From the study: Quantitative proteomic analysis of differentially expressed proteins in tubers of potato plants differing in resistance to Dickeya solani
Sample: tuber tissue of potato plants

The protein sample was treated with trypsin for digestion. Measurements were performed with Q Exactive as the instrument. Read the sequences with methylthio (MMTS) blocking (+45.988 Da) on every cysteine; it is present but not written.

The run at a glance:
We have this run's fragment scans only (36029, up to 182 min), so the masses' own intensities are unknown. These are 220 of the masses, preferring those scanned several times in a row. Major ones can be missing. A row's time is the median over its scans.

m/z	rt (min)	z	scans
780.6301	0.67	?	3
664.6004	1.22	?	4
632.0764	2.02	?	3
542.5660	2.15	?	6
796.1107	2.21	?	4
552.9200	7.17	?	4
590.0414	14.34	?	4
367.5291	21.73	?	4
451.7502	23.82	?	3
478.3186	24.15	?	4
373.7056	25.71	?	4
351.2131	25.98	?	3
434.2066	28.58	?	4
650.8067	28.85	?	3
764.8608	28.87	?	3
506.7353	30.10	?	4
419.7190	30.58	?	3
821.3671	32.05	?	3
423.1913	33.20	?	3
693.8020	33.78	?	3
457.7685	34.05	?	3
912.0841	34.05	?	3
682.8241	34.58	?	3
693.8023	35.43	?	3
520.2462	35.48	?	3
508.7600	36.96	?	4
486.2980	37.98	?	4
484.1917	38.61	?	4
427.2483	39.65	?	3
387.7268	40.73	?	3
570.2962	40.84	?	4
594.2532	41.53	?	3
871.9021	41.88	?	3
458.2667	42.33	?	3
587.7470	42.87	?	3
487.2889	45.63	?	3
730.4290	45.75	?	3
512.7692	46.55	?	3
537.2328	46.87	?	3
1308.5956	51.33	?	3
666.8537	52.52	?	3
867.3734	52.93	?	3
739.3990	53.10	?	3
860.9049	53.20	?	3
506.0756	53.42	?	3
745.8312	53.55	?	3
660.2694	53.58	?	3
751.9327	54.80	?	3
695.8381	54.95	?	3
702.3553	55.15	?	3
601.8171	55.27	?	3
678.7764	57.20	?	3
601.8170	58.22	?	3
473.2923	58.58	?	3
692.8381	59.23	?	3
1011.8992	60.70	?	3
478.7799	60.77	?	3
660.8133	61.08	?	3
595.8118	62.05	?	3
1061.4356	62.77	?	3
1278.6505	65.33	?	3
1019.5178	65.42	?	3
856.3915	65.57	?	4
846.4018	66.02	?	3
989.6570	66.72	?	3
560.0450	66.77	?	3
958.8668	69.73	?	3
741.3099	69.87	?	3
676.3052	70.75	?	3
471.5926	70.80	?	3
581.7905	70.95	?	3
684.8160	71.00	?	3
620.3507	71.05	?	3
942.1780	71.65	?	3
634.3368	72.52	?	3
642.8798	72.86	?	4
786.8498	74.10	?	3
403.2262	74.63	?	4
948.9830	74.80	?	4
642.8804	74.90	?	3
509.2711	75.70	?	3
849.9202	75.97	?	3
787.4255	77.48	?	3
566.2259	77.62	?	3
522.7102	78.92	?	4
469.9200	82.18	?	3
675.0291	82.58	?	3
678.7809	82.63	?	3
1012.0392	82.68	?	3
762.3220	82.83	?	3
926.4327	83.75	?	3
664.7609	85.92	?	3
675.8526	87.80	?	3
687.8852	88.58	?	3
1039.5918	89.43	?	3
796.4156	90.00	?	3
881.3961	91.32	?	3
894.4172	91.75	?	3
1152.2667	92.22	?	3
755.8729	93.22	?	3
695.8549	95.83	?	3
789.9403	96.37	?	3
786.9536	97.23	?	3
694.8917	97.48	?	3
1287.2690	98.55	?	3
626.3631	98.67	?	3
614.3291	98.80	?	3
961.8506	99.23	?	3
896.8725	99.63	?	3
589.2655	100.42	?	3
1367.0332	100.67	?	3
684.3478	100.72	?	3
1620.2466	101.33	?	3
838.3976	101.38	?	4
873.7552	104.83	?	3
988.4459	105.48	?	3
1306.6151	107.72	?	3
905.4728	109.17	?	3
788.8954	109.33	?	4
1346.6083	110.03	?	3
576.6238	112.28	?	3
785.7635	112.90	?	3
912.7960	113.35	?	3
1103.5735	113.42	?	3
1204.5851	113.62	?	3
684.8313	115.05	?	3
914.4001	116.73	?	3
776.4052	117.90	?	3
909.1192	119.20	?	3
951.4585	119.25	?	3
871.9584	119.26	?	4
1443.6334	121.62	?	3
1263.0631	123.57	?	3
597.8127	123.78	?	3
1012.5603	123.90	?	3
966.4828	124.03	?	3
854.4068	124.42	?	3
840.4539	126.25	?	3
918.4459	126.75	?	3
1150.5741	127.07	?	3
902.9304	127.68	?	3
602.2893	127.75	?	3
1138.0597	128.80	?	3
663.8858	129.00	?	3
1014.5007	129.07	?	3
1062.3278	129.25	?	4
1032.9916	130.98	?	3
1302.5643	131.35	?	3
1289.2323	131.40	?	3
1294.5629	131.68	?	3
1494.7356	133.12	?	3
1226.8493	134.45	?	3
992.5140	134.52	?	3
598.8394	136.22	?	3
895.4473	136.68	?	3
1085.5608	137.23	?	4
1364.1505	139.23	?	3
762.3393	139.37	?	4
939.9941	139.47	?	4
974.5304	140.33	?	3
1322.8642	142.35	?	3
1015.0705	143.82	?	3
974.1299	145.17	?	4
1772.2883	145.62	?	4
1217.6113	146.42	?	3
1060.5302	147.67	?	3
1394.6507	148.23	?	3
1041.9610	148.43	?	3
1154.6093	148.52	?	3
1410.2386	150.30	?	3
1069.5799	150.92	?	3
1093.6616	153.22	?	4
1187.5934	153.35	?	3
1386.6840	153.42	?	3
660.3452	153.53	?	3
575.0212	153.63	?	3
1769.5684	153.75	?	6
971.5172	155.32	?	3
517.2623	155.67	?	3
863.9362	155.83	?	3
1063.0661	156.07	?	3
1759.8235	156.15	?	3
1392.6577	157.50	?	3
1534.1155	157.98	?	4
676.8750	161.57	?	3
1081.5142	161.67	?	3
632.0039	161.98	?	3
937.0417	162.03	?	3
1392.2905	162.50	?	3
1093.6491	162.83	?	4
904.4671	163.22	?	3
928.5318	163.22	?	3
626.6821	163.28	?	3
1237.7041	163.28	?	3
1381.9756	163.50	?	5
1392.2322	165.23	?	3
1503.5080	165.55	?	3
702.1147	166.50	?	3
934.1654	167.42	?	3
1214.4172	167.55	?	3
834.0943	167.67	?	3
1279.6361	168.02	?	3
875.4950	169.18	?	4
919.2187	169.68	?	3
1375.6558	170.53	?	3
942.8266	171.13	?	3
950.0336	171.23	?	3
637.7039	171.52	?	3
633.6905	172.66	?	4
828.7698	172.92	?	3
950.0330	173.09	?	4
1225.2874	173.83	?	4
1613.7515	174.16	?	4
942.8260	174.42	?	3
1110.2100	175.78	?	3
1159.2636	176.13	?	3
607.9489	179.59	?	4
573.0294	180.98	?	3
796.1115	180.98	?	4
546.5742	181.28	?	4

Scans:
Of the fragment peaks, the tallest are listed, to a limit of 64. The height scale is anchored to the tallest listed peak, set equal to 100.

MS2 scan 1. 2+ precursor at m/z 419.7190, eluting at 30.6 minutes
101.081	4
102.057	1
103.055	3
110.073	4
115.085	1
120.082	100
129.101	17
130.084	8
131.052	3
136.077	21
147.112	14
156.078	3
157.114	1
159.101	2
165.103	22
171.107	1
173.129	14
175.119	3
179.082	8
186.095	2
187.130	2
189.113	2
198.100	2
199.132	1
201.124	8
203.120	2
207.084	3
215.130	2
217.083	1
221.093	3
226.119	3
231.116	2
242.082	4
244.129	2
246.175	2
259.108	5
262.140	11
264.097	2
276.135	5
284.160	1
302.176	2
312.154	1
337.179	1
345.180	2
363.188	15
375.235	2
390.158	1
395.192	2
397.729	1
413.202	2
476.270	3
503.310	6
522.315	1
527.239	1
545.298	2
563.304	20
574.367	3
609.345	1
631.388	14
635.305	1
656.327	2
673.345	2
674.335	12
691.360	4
Identified fragments:
mz,ion
120.08,immonium F
129.10,y1-H2O+
147.11,y1+
173.13,internal-SL-CO
201.12,internal-SL
217.08,internal-TD
244.13,y2-H2O+
259.11,b2-NH3+
262.14,y2+
276.14,b2+
337.18,y6-H2O++
345.18,y3-H2O+
363.19,y3+
476.27,y4+
545.30,y5-H2O+
563.30,y5+
673.35,y6-H2O+
674.34,y6-NH3+
691.36,y6+
First choice: FQSLTDK, 99%

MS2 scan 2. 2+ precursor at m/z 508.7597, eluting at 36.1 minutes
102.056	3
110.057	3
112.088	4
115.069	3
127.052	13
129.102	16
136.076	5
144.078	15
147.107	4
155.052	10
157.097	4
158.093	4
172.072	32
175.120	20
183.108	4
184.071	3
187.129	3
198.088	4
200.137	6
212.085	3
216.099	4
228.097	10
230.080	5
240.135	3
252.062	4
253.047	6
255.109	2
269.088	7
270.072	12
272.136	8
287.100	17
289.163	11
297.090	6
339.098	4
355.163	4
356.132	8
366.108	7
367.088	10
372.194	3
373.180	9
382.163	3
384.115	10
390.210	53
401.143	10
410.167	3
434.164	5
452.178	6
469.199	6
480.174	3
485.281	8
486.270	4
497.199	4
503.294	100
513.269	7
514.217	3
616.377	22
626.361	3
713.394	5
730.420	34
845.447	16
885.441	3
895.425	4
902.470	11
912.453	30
Identified fragments:
mz,ion
112.09,immonium R-NH3
144.08,a2+
158.09,y1-NH3+
172.07,b2+
175.12,y1+
198.09,internal-TN-H2O
216.10,internal-TN
269.09,b3-H2O+
270.07,b3-NH3+
272.14,y2-NH3+
287.10,b3+
289.16,y2+
372.19,y3-H2O+
373.18,y3-NH3+
384.12,b4-NH3+
390.21,y3+
401.14,b4+
485.28,y4-H2O+
486.27,y4-NH3+
497.20,b5-NH3+
503.29,y4+
616.38,y5+
713.39,y6-NH3+
730.42,y6+
845.45,y7+
885.44,y8-NH3+
902.47,y8+
First choice: NGDNILTNR, 99%

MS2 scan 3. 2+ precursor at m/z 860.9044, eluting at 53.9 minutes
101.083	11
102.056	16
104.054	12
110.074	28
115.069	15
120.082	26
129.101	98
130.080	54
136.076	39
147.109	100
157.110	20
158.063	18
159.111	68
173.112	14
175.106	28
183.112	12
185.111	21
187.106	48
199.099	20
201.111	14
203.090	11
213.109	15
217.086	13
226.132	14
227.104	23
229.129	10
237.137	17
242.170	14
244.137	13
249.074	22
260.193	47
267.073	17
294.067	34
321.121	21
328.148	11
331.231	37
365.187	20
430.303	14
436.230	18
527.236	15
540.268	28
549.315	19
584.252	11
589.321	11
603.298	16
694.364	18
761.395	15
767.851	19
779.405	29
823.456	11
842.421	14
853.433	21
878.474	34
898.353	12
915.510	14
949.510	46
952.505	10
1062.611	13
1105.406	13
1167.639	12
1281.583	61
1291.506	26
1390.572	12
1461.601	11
Identified fragments:
mz,ion
102.06,immonium E
110.07,immonium H
129.10,y1-H2O+
136.08,immonium Y
159.11,a2+
187.11,b2+
260.19,y2+
331.23,y3+
430.30,y4+
767.85,y13++
823.46,y7+
898.35,b8+
952.51,y8+
1291.51,b11+
1390.57,b12+
1461.60,b13+
First choice: SVSEDNHETYEVALK, 90%

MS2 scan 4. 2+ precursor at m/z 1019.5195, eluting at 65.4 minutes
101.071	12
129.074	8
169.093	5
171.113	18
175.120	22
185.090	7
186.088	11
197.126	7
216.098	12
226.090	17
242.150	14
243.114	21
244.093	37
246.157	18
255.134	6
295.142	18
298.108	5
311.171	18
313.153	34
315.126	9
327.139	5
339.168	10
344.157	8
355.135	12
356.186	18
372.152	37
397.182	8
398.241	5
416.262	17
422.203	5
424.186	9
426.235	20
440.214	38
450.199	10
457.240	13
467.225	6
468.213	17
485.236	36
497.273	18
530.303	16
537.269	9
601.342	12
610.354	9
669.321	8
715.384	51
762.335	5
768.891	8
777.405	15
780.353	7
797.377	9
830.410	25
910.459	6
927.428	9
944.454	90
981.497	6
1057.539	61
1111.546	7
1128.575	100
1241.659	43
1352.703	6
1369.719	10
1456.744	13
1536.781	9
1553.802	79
Identified fragments:
mz,ion
101.07,immonium Q
171.11,b2+
175.12,y1+
185.09,internal-PS
186.09,internal-AN
216.10,internal-SQ
242.15,b3+
244.09,internal-NE
246.16,y2+
295.14,internal-PSQ-H2O
313.15,internal-PSQ
339.17,b4-NH3+
372.15,internal-GANE
416.26,y4+
426.24,internal-PSQL
457.24,a5+
467.23,b5-H2O+
468.21,b5-NH3+
485.24,b5+
497.27,internal-PSQLA
530.30,y5+
601.34,y6+
610.35,internal-PSQLAI
669.32,b7+
715.38,y7+
768.89,y15-NH3++
777.41,y15++
780.35,b8-NH3+
797.38,b8+
830.41,y8+
910.46,b9+
927.43,y9-NH3+
944.45,y9+
981.50,b10+
1057.54,y10+
1111.55,y11-NH3+
1128.58,y11+
1241.66,y12+
1352.70,y13-NH3+
1369.72,y13+
1456.74,y14+
1536.78,y15-NH3+
1553.80,y15+
First choice: IGANEPSQLAINDNANGLAR, 99%

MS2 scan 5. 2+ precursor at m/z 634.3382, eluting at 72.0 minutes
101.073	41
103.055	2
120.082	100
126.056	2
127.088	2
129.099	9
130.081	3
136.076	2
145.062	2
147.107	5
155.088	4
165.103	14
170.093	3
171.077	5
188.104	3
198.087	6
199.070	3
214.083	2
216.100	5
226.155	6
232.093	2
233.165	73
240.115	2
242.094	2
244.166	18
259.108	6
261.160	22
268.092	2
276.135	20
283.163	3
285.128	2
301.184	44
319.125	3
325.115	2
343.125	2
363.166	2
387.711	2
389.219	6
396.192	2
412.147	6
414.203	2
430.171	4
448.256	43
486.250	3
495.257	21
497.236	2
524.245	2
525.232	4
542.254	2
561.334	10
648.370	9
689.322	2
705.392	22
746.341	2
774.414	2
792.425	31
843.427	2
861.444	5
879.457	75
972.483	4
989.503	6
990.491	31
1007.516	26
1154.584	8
Identified fragments:
mz,ion
120.08,immonium F
145.06,internal-SG
188.10,internal-QS-CO
198.09,internal-QS-H2O
214.08,internal-SSG-H2O
216.10,internal-QS
226.16,y2-H2O+
232.09,internal-SSG
233.17,a2+
244.17,y2+
261.16,b2+
276.14,internal-FQ
301.18,y3+
319.13,internal-SSGS
363.17,internal-FQS
387.71,y8-H2O++
389.22,b3+
448.26,y4+
495.26,y10-H2O++
561.33,y5+
648.37,y6+
689.32,b7-H2O+
705.39,y7+
774.41,y8-H2O+
792.43,y8+
861.44,y9-H2O+
879.46,y9+
989.50,y10-H2O+
990.49,y10-NH3+
1007.52,y10+
1154.58,y11+
First choice: IFQSSGSIFGPK, 99%

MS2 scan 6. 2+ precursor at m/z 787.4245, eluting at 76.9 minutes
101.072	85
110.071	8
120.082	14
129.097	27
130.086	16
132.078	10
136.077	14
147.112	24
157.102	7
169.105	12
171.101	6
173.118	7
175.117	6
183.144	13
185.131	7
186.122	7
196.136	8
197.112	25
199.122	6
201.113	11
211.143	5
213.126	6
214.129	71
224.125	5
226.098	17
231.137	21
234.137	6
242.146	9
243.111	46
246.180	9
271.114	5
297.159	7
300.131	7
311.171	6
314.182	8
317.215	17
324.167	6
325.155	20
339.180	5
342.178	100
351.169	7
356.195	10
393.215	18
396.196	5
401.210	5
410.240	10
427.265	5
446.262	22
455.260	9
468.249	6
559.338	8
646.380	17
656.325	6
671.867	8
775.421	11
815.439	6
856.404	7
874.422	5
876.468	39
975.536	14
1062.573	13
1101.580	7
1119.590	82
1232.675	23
Identified fragments:
mz,ion
101.07,immonium Q
130.09,y1-NH3+
147.11,y1+
186.12,a2+
243.11,internal-NQ
246.18,y2+
314.18,a3+
317.22,y3+
324.17,b3-H2O+
325.16,b3-NH3+
342.18,b3+
356.20,internal-NQI
427.27,a4+
446.26,y4+
455.26,b4+
559.34,y5+
646.38,y6+
671.87,y13-H2O++
775.42,y7+
876.47,y8+
975.54,y9+
1062.57,y10+
1101.58,y11-H2O+
1119.59,y11+
1232.68,y12+
First choice: VNQIGSVTESIEAVK, 99%

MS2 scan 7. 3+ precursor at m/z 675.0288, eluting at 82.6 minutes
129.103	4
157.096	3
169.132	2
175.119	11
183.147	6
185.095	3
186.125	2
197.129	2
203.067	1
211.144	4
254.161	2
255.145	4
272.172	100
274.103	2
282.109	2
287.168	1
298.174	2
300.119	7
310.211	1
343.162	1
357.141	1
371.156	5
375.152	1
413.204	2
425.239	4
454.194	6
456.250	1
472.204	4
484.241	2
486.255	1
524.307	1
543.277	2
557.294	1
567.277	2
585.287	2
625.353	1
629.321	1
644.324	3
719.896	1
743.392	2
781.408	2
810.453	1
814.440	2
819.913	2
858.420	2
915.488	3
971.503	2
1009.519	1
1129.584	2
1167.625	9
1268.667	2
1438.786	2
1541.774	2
Identified fragments:
mz,ion
169.13,internal-PV-CO
175.12,y1+
183.15,a2+
185.10,y3-H2O++
186.13,internal-GK
197.13,internal-PV
203.07,internal-SD
211.14,b2+
254.16,y2-H2O+
255.15,y2-NH3+
272.17,y2+
274.10,internal-SDA
282.11,internal-PSD-H2O
298.17,b3+
300.12,internal-PSD
310.21,internal-PVL
371.16,internal-PSDA
375.15,internal-SDAT
413.20,b4+
425.24,internal-PVLD
472.20,internal-PSDAT
484.24,b5+
486.26,internal-KELD
524.31,internal-PVLDV
557.29,a6+
567.28,b6-H2O+
585.29,b6+
625.35,internal-PVLDVT
629.32,y5+
719.90,y13++
781.41,b8+
814.44,y7+
915.49,y8+
1009.52,b10+
1129.58,y10+
1438.79,y13+
First choice: LPSDATPVLDVTGKELDPR, 99%

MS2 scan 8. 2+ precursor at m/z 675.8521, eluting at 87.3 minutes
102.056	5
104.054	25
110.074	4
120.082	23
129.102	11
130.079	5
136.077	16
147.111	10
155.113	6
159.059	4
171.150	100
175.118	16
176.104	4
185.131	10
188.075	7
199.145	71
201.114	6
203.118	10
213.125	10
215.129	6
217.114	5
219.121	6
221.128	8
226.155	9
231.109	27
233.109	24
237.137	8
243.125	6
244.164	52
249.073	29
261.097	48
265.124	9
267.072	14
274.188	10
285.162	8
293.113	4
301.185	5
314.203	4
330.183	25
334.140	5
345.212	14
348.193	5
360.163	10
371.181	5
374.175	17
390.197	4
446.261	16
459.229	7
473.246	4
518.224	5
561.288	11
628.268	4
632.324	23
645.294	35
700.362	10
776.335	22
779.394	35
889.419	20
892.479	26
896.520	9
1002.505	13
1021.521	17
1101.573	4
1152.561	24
Identified fragments:
mz,ion
102.06,immonium E
104.05,immonium M
120.08,immonium F
129.10,y1-H2O+
147.11,y1+
171.15,a2+
199.15,b2+
226.16,y2-H2O+
244.16,y2+
330.18,b3+
334.14,internal-FAD
345.21,y3+
374.18,internal-MEL
390.20,y7++
446.26,y4+
459.23,b4+
473.25,internal-VMEL
561.29,y5+
632.32,y6+
779.39,y7+
892.48,y8+
1021.52,y9+
1152.56,y10+
First choice: VVMELFADTTPK, 99%

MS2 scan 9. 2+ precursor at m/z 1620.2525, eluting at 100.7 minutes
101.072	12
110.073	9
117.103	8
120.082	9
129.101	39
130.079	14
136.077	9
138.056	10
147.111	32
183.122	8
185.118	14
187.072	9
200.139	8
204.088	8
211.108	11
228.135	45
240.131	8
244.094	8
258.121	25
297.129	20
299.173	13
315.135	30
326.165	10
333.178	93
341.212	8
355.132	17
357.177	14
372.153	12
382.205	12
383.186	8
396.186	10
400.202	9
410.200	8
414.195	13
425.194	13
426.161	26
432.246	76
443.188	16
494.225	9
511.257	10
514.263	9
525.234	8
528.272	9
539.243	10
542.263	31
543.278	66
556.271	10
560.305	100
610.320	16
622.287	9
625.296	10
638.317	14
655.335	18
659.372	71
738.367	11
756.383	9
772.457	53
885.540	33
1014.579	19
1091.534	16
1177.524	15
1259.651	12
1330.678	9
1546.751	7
Identified fragments:
mz,ion
101.07,immonium Q
129.10,y1-H2O+
147.11,y1+
187.07,internal-DA
200.14,a2+
211.11,b2-NH3+
228.14,b2+
244.09,internal-EN
299.17,internal-NAL
333.18,y3+
357.18,b3+
372.15,internal-QEN
432.25,y4+
443.19,internal-QENA
514.26,a5+
525.23,b5-NH3+
542.26,b5+
543.28,y5-NH3+
560.31,y5+
638.32,b6-NH3+
655.34,b6+
659.37,y6+
738.37,b7-H2O+
756.38,b7+
772.46,y7+
885.54,y8+
1014.58,y9+
1259.65,y11+
1330.68,y12+
1546.75,y14+
First choice: VQENALTGTTTEM[Oxidation]DDASEANMELLVQVGEK, 95%; alternatively VQENALTGTTTEMDDASEANM[Oxidation]ELLVQVGEK, 5%
These differ only in where the modification sits.

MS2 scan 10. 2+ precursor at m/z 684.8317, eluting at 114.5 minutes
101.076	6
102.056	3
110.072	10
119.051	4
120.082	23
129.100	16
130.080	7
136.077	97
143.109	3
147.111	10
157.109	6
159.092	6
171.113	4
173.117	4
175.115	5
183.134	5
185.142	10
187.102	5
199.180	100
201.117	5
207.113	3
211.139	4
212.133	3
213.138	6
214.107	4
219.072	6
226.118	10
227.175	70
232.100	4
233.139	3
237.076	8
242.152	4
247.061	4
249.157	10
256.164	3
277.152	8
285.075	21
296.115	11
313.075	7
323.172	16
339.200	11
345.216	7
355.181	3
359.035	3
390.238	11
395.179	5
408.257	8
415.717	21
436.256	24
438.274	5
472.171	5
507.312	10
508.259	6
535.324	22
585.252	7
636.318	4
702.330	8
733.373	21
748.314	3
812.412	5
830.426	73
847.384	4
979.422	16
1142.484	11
Identified fragments:
mz,ion
136.08,immonium Y
147.11,y1+
199.18,a2+
226.12,internal-PQ
227.18,b2+
242.15,internal-QL
296.12,y2+
323.17,internal-PPQ
339.20,internal-PQL
390.24,b3+
395.18,y3+
415.72,y7++
436.26,internal-PPQL
438.27,internal-PQLV
472.17,internal-CPPQ
508.26,y4+
535.32,internal-PPQLV
636.32,y5+
733.37,y6+
830.43,y7+
979.42,y8+
1142.48,y9+
First choice: LLYCPPQLVCK, 99%

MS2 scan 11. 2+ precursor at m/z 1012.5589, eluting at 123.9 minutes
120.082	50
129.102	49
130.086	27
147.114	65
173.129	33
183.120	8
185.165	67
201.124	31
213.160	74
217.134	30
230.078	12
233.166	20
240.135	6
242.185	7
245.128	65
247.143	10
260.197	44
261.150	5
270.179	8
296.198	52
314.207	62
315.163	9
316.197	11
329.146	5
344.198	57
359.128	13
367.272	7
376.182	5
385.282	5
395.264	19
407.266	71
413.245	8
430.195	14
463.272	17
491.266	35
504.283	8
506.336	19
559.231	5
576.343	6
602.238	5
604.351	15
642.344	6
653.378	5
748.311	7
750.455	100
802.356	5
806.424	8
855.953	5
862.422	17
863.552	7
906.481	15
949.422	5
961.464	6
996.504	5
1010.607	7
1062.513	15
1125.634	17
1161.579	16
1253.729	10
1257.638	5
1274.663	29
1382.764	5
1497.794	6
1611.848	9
Identified fragments:
mz,ion
120.08,immonium F
129.10,y1-H2O+
130.09,y1-NH3+
147.11,y1+
173.13,internal-VT-CO
185.17,a2+
201.12,internal-VT
213.16,b2+
217.13,internal-PF-CO
230.08,internal-ND
242.19,y2-H2O+
245.13,internal-PF
247.14,internal-FV
260.20,y2+
296.20,b3-H2O+
314.21,b3+
329.15,internal-VND
344.20,internal-PFV
395.26,b4-H2O+
407.27,y3+
430.20,internal-TVND
491.27,internal-PFVF
504.28,internal-KDFI
506.34,y4+
604.35,internal-PFVFI
642.34,b6+
750.46,y6+
806.42,y13++
855.95,y14++
906.48,y15++
996.50,b9-H2O+
1010.61,y8+
1125.63,y9+
1161.58,b10+
1253.73,y10+
1257.64,b11-NH3+
1274.66,b11+
1382.76,y11+
1497.79,y12+
1611.85,y13+
First choice: LVTVNDEKDFIPFVFIK, 99%

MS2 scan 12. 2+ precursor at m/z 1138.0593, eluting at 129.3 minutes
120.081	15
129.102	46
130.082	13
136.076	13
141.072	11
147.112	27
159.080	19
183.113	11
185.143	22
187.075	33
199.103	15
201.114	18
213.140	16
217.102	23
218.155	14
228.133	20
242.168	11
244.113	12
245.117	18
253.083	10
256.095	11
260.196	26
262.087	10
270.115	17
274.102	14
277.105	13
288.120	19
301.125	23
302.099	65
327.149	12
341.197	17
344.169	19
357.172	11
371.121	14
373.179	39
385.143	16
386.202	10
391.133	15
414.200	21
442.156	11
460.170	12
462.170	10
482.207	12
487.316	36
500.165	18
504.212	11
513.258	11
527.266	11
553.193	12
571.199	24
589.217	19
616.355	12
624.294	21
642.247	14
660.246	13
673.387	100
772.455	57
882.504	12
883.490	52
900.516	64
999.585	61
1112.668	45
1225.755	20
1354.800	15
Identified fragments:
mz,ion
129.10,y1-H2O+
147.11,y1+
187.08,b2+
228.13,internal-VQ
260.20,y2+
262.09,internal-NM[Oxidation]
274.10,a3+
288.12,internal-ASE
302.10,b3+
414.20,internal-QVGE
442.16,b5-H2O+
460.17,b5+
487.32,y4+
504.21,internal-NM[Oxidation]EL
571.20,b6-H2O+
589.22,b6+
616.36,y5+
642.25,b7-H2O+
660.25,b7+
673.39,y6+
772.46,y7+
882.50,y8-H2O+
883.49,y8-NH3+
900.52,y8+
999.59,y9+
1112.67,y10+
1225.76,y11+
1354.80,y12+
First choice: ADDASEANM[Oxidation]ELLVQVGENLLK, 99%

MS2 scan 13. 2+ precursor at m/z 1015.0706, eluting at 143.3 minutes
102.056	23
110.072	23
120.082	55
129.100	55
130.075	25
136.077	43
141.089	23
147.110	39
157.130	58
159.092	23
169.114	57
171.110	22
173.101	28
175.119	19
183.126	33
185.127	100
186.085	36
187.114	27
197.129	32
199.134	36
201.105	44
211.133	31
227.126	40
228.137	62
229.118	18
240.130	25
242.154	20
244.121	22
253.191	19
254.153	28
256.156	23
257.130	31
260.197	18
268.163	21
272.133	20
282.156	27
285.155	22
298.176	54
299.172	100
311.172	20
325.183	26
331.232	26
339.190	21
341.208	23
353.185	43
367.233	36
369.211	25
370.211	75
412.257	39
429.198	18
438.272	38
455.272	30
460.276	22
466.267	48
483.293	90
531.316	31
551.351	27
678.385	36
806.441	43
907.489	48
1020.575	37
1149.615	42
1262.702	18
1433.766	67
Identified fragments:
mz,ion
102.06,immonium E
120.08,immonium F
185.13,b2+
260.20,y2+
285.16,internal-IGN
299.17,internal-LNA
331.23,y3+
412.26,b4+
460.28,y4+
466.27,b5-NH3+
483.29,b5+
531.32,y5+
678.39,y6+
806.44,y8+
907.49,y9+
1020.58,y10+
1149.62,y11+
1262.70,y12+
1433.77,y14+
First choice: ALLNAIGNLELTGAFAEALK, 99%

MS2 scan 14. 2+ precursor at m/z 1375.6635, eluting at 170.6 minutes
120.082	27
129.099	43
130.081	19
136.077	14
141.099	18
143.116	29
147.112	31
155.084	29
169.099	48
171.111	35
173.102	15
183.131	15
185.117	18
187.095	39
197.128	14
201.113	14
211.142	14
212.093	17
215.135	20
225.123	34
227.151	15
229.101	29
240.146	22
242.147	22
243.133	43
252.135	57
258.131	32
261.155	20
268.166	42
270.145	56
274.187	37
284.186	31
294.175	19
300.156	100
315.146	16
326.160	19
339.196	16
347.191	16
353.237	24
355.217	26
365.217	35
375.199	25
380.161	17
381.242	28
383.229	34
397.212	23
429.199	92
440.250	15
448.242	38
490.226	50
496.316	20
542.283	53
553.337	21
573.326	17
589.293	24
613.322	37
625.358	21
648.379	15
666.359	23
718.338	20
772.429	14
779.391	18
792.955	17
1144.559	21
Identified fragments:
mz,ion
136.08,immonium Y
147.11,y1+
225.12,b2-H2O+
243.13,b2+
300.16,b3+
347.19,y3+
429.20,b4+
448.24,y4+
542.28,b5+
613.32,b6+
First choice: [Acetyl]-SIGEIASTYACLILHDDDIAITAEK, 90%

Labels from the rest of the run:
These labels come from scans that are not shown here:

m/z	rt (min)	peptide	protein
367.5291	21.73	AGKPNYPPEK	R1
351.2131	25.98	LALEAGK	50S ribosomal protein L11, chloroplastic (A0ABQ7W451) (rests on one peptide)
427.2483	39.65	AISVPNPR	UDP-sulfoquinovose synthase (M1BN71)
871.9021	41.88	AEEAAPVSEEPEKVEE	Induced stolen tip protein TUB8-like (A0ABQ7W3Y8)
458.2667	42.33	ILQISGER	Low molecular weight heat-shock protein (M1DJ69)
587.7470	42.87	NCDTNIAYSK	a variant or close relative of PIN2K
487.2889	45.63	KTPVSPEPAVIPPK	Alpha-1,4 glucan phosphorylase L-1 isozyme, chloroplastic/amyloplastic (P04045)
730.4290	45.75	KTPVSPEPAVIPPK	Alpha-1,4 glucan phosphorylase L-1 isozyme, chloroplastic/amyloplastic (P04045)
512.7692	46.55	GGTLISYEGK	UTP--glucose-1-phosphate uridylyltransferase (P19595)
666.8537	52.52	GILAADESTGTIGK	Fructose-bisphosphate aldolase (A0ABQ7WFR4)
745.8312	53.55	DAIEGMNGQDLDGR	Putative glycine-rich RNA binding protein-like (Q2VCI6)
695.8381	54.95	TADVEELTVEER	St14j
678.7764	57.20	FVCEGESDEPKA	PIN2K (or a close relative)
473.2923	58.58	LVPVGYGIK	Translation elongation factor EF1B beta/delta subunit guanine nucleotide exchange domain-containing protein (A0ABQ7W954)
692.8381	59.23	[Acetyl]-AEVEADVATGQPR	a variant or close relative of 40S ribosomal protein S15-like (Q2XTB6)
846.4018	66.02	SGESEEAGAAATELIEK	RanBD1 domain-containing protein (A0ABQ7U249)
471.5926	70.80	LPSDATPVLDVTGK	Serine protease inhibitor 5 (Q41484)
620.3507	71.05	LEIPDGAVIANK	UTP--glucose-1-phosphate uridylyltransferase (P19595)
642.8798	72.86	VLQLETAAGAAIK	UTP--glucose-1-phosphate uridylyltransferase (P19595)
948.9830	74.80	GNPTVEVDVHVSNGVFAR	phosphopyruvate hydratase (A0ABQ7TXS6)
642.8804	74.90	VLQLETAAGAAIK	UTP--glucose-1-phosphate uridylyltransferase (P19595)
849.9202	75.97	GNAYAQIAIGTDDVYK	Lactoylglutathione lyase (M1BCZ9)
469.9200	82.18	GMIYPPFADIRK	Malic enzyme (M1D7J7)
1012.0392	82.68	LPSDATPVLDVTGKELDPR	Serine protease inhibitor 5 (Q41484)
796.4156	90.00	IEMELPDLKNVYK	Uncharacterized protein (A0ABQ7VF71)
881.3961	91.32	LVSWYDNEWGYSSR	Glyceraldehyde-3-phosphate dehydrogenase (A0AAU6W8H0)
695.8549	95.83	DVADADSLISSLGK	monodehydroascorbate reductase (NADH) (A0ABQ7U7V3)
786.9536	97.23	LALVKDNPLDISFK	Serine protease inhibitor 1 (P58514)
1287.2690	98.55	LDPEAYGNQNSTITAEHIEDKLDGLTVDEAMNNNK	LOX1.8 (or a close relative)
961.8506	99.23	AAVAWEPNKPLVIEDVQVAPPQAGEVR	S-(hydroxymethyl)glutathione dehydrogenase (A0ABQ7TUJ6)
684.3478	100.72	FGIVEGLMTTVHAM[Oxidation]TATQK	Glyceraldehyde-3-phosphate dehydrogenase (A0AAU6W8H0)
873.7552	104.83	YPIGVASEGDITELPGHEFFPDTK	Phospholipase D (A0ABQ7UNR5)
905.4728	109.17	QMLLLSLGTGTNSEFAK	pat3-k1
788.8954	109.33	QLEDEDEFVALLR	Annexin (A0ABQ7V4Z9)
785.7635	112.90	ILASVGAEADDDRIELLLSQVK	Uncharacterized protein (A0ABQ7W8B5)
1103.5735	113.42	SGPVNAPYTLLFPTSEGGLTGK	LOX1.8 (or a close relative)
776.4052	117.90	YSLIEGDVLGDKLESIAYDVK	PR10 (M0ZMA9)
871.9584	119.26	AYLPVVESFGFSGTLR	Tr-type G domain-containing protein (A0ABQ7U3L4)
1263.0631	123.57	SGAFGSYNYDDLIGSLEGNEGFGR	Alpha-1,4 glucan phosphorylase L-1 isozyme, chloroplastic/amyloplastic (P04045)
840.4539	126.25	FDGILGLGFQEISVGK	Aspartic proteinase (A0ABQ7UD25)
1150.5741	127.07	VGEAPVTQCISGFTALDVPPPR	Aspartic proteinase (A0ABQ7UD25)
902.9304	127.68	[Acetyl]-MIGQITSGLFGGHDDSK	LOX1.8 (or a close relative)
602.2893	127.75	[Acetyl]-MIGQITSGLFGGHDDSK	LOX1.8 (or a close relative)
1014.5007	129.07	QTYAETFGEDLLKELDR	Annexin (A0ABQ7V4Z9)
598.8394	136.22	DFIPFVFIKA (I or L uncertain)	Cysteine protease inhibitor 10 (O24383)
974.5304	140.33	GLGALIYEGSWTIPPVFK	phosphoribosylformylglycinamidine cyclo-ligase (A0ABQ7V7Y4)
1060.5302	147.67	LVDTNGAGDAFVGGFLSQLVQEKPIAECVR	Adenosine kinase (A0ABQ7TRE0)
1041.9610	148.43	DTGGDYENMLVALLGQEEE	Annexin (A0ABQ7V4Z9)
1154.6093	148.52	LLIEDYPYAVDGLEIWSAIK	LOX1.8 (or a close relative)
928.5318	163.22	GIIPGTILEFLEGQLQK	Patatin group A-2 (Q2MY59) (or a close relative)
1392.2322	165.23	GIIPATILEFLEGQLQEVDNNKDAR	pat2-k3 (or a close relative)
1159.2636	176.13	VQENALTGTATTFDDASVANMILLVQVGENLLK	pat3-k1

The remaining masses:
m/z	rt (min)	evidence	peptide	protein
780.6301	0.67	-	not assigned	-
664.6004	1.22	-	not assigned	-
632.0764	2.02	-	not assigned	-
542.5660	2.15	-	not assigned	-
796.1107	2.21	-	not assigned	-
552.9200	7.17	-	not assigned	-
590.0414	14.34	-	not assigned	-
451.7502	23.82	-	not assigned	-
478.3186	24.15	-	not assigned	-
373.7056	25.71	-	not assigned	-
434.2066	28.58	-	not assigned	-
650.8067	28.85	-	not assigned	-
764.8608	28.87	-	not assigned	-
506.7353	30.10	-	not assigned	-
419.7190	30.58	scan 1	FQSLTDK	Histidine kinase/HSP90-like ATPase domain-containing protein (A0ABQ7VZP8)
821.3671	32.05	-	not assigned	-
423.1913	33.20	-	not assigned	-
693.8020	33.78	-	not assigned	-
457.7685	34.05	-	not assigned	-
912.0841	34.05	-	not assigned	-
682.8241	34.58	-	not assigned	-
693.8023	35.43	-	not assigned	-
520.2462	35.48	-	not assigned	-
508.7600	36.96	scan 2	NGDNILTNR	LOX1.8 (or a close relative)
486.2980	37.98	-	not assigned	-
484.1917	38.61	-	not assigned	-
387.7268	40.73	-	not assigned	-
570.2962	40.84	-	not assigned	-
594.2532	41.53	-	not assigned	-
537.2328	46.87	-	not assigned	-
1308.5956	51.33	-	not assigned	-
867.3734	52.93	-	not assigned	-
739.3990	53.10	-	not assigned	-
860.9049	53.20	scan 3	SVSEDNHETYEVALK	pat3-k1
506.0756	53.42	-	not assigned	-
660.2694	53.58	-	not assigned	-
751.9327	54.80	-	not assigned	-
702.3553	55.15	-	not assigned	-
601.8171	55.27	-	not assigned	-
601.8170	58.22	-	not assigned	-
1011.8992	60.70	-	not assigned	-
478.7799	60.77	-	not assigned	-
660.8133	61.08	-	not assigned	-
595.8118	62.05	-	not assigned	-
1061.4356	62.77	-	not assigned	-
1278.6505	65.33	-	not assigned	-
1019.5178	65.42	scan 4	IGANEPSQLAINDNANGLAR	Fructose-bisphosphate aldolase (A0ABQ7WFR4)
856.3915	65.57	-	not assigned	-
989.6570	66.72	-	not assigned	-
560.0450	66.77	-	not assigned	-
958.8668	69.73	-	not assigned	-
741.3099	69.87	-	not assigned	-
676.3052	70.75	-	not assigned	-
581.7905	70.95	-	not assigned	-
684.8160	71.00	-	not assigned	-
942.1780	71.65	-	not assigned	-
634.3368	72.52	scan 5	IFQSSGSIFGPK	Patatin-T5 (P15478)
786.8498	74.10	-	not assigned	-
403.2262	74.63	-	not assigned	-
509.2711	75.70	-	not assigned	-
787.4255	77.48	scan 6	VNQIGSVTESIEAVK	phosphopyruvate hydratase (A0ABQ7TXS6)
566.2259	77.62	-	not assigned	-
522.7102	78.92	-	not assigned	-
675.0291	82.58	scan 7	LPSDATPVLDVTGKELDPR	Serine protease inhibitor 5 (Q41484)
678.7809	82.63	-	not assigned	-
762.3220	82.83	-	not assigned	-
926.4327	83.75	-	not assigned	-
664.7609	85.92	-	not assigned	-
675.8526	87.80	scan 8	VVMELFADTTPK	Peptidyl-prolyl cis-trans isomerase (A0ABQ7WSK4)
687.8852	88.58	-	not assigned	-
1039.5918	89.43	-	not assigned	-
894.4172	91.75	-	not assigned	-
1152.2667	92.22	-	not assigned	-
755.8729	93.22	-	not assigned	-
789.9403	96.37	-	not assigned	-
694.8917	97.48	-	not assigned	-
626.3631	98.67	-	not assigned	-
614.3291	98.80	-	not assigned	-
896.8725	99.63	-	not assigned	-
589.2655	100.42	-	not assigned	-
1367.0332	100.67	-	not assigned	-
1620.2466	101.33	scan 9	VQENALTGTTTEM[Oxidation]DDASEANMELLVQVGEK (site uncertain)	pat2-k3
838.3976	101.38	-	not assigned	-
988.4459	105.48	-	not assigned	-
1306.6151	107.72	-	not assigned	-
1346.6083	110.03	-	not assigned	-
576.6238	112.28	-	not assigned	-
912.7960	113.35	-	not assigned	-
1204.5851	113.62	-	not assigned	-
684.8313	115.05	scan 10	LLYCPPQLVCK	Uncharacterized protein (A0ABQ7VF71)
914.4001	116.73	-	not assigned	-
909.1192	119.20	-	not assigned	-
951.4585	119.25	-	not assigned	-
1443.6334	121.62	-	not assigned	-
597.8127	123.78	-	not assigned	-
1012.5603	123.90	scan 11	LVTVNDEKDFIPFVFIK	Cysteine protease inhibitor 10 (O24383)
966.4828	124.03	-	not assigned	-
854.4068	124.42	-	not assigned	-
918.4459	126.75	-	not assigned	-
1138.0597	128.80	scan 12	ADDASEANM[Oxidation]ELLVQVGENLLK	Patatin-03 (Q2MY48) (or a close relative)
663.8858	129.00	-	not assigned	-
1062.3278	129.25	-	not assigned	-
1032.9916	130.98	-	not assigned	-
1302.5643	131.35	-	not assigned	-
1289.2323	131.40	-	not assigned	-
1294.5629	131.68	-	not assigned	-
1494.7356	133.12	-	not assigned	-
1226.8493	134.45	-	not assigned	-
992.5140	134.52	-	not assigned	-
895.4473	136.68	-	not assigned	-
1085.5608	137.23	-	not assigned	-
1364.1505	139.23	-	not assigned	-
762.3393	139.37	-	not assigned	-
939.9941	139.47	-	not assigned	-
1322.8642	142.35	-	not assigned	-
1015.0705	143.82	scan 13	ALLNAIGNLELTGAFAEALK	Alpha-1,4 glucan phosphorylase L-1 isozyme, chloroplastic/amyloplastic (P04045)
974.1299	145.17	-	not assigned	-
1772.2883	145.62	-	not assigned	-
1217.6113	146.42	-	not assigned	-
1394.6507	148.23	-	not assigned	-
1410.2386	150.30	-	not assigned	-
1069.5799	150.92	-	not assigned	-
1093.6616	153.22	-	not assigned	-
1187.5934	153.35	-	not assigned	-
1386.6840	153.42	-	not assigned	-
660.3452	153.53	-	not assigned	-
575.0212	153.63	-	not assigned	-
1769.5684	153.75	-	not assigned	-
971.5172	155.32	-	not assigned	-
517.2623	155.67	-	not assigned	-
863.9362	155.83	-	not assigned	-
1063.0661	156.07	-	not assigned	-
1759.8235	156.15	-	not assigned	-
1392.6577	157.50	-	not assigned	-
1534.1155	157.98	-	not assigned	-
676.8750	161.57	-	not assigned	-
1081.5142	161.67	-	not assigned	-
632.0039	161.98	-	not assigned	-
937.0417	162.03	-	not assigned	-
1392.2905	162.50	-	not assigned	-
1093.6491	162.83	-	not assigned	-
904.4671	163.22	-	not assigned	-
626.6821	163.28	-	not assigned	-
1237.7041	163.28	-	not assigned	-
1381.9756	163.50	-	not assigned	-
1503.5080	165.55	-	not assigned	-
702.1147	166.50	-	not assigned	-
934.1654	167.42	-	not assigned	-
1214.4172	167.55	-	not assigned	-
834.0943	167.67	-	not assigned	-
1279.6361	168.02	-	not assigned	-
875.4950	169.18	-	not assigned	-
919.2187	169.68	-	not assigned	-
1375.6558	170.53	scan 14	[Acetyl]-SIGEIASTYACLILHDDDIAITAEK	60S acidic ribosomal protein P1-like (A0ABQ7WRB7)
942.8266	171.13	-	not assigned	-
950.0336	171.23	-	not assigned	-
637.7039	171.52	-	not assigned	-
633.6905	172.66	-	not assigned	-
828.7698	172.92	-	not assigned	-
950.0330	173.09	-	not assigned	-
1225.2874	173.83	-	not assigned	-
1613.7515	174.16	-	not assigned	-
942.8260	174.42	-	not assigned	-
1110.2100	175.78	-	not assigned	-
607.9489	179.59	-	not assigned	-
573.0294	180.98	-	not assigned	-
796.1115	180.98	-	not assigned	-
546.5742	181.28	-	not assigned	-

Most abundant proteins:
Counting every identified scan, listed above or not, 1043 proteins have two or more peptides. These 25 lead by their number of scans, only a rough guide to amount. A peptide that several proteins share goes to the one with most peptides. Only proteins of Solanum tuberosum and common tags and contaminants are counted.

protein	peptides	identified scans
Patatin group A-2 (Q2MY59) (or a close relative)	33	597
Patatin-2-Kuras 3 (pat2-k3, Q42502)	8	275
Patatin-03 (Q2MY48) (or a close relative)	13	233
Alpha-1,4 glucan phosphorylase L-1 isozyme, chloroplastic/amyloplastic (P04045)	72	228
Probable linoleate 9S-lipoxygenase 8 (LOX1.8, O22508)	73	193
Serine protease inhibitor 5 (Q41484)	18	191
Serine protease inhibitor 1 (P58514)	8	150
phosphopyruvate hydratase (KY290_038217, A0ABQ7TXS6)	29	124
Heat shock cognate 70 kDa protein (KY290_008345, A0ABQ7W8D0)	83	110
Cysteine protease inhibitor 10 (O24383)	24	94
Cysteine protease inhibitor 1 (P20347)	14	93
Annexin (KY290_022281, A0ABQ7V4Z9)	30	89
UTP--glucose-1-phosphate uridylyltransferase (P19595)	45	88
Low molecular weight heat-shock protein (LOC102578188, M1DJ69)	32	82
Alpha-glucan water dikinase, chloroplastic (R1, Q9AWA5)	58	80
1,4-alpha-glucan-branching enzyme (SBE1, P30924)	37	78
Glyceraldehyde-3-phosphate dehydrogenase (A0AAU6W8H0)	24	74
Histidine kinase/HSP90-like ATPase domain-containing protein (KY290_011111, A0ABQ7VZP8)	53	70
Tr-type G domain-containing protein (KY290_033912, A0ABQ7U3L4)	42	66
WIT1/2 N-terminal helical bundle domain-containing protein (KY290_032747, A0ABQ7UEK9)	54	65
Probable inactive patatin-3-Kuras 1 (pat3-k1, Q3YJS9)	14	65
Malic enzyme (LOC102580952, M1D7J7)	32	62
Cell division cycle protein 48 (LOC102600114, M1BJD2)	46	57
GRIP and coiled-coil domain-containing protein (LOC102604558, M1BJX6)	45	53
Fructose-bisphosphate aldolase (KY290_006001, A0ABQ7WFR4)	26	53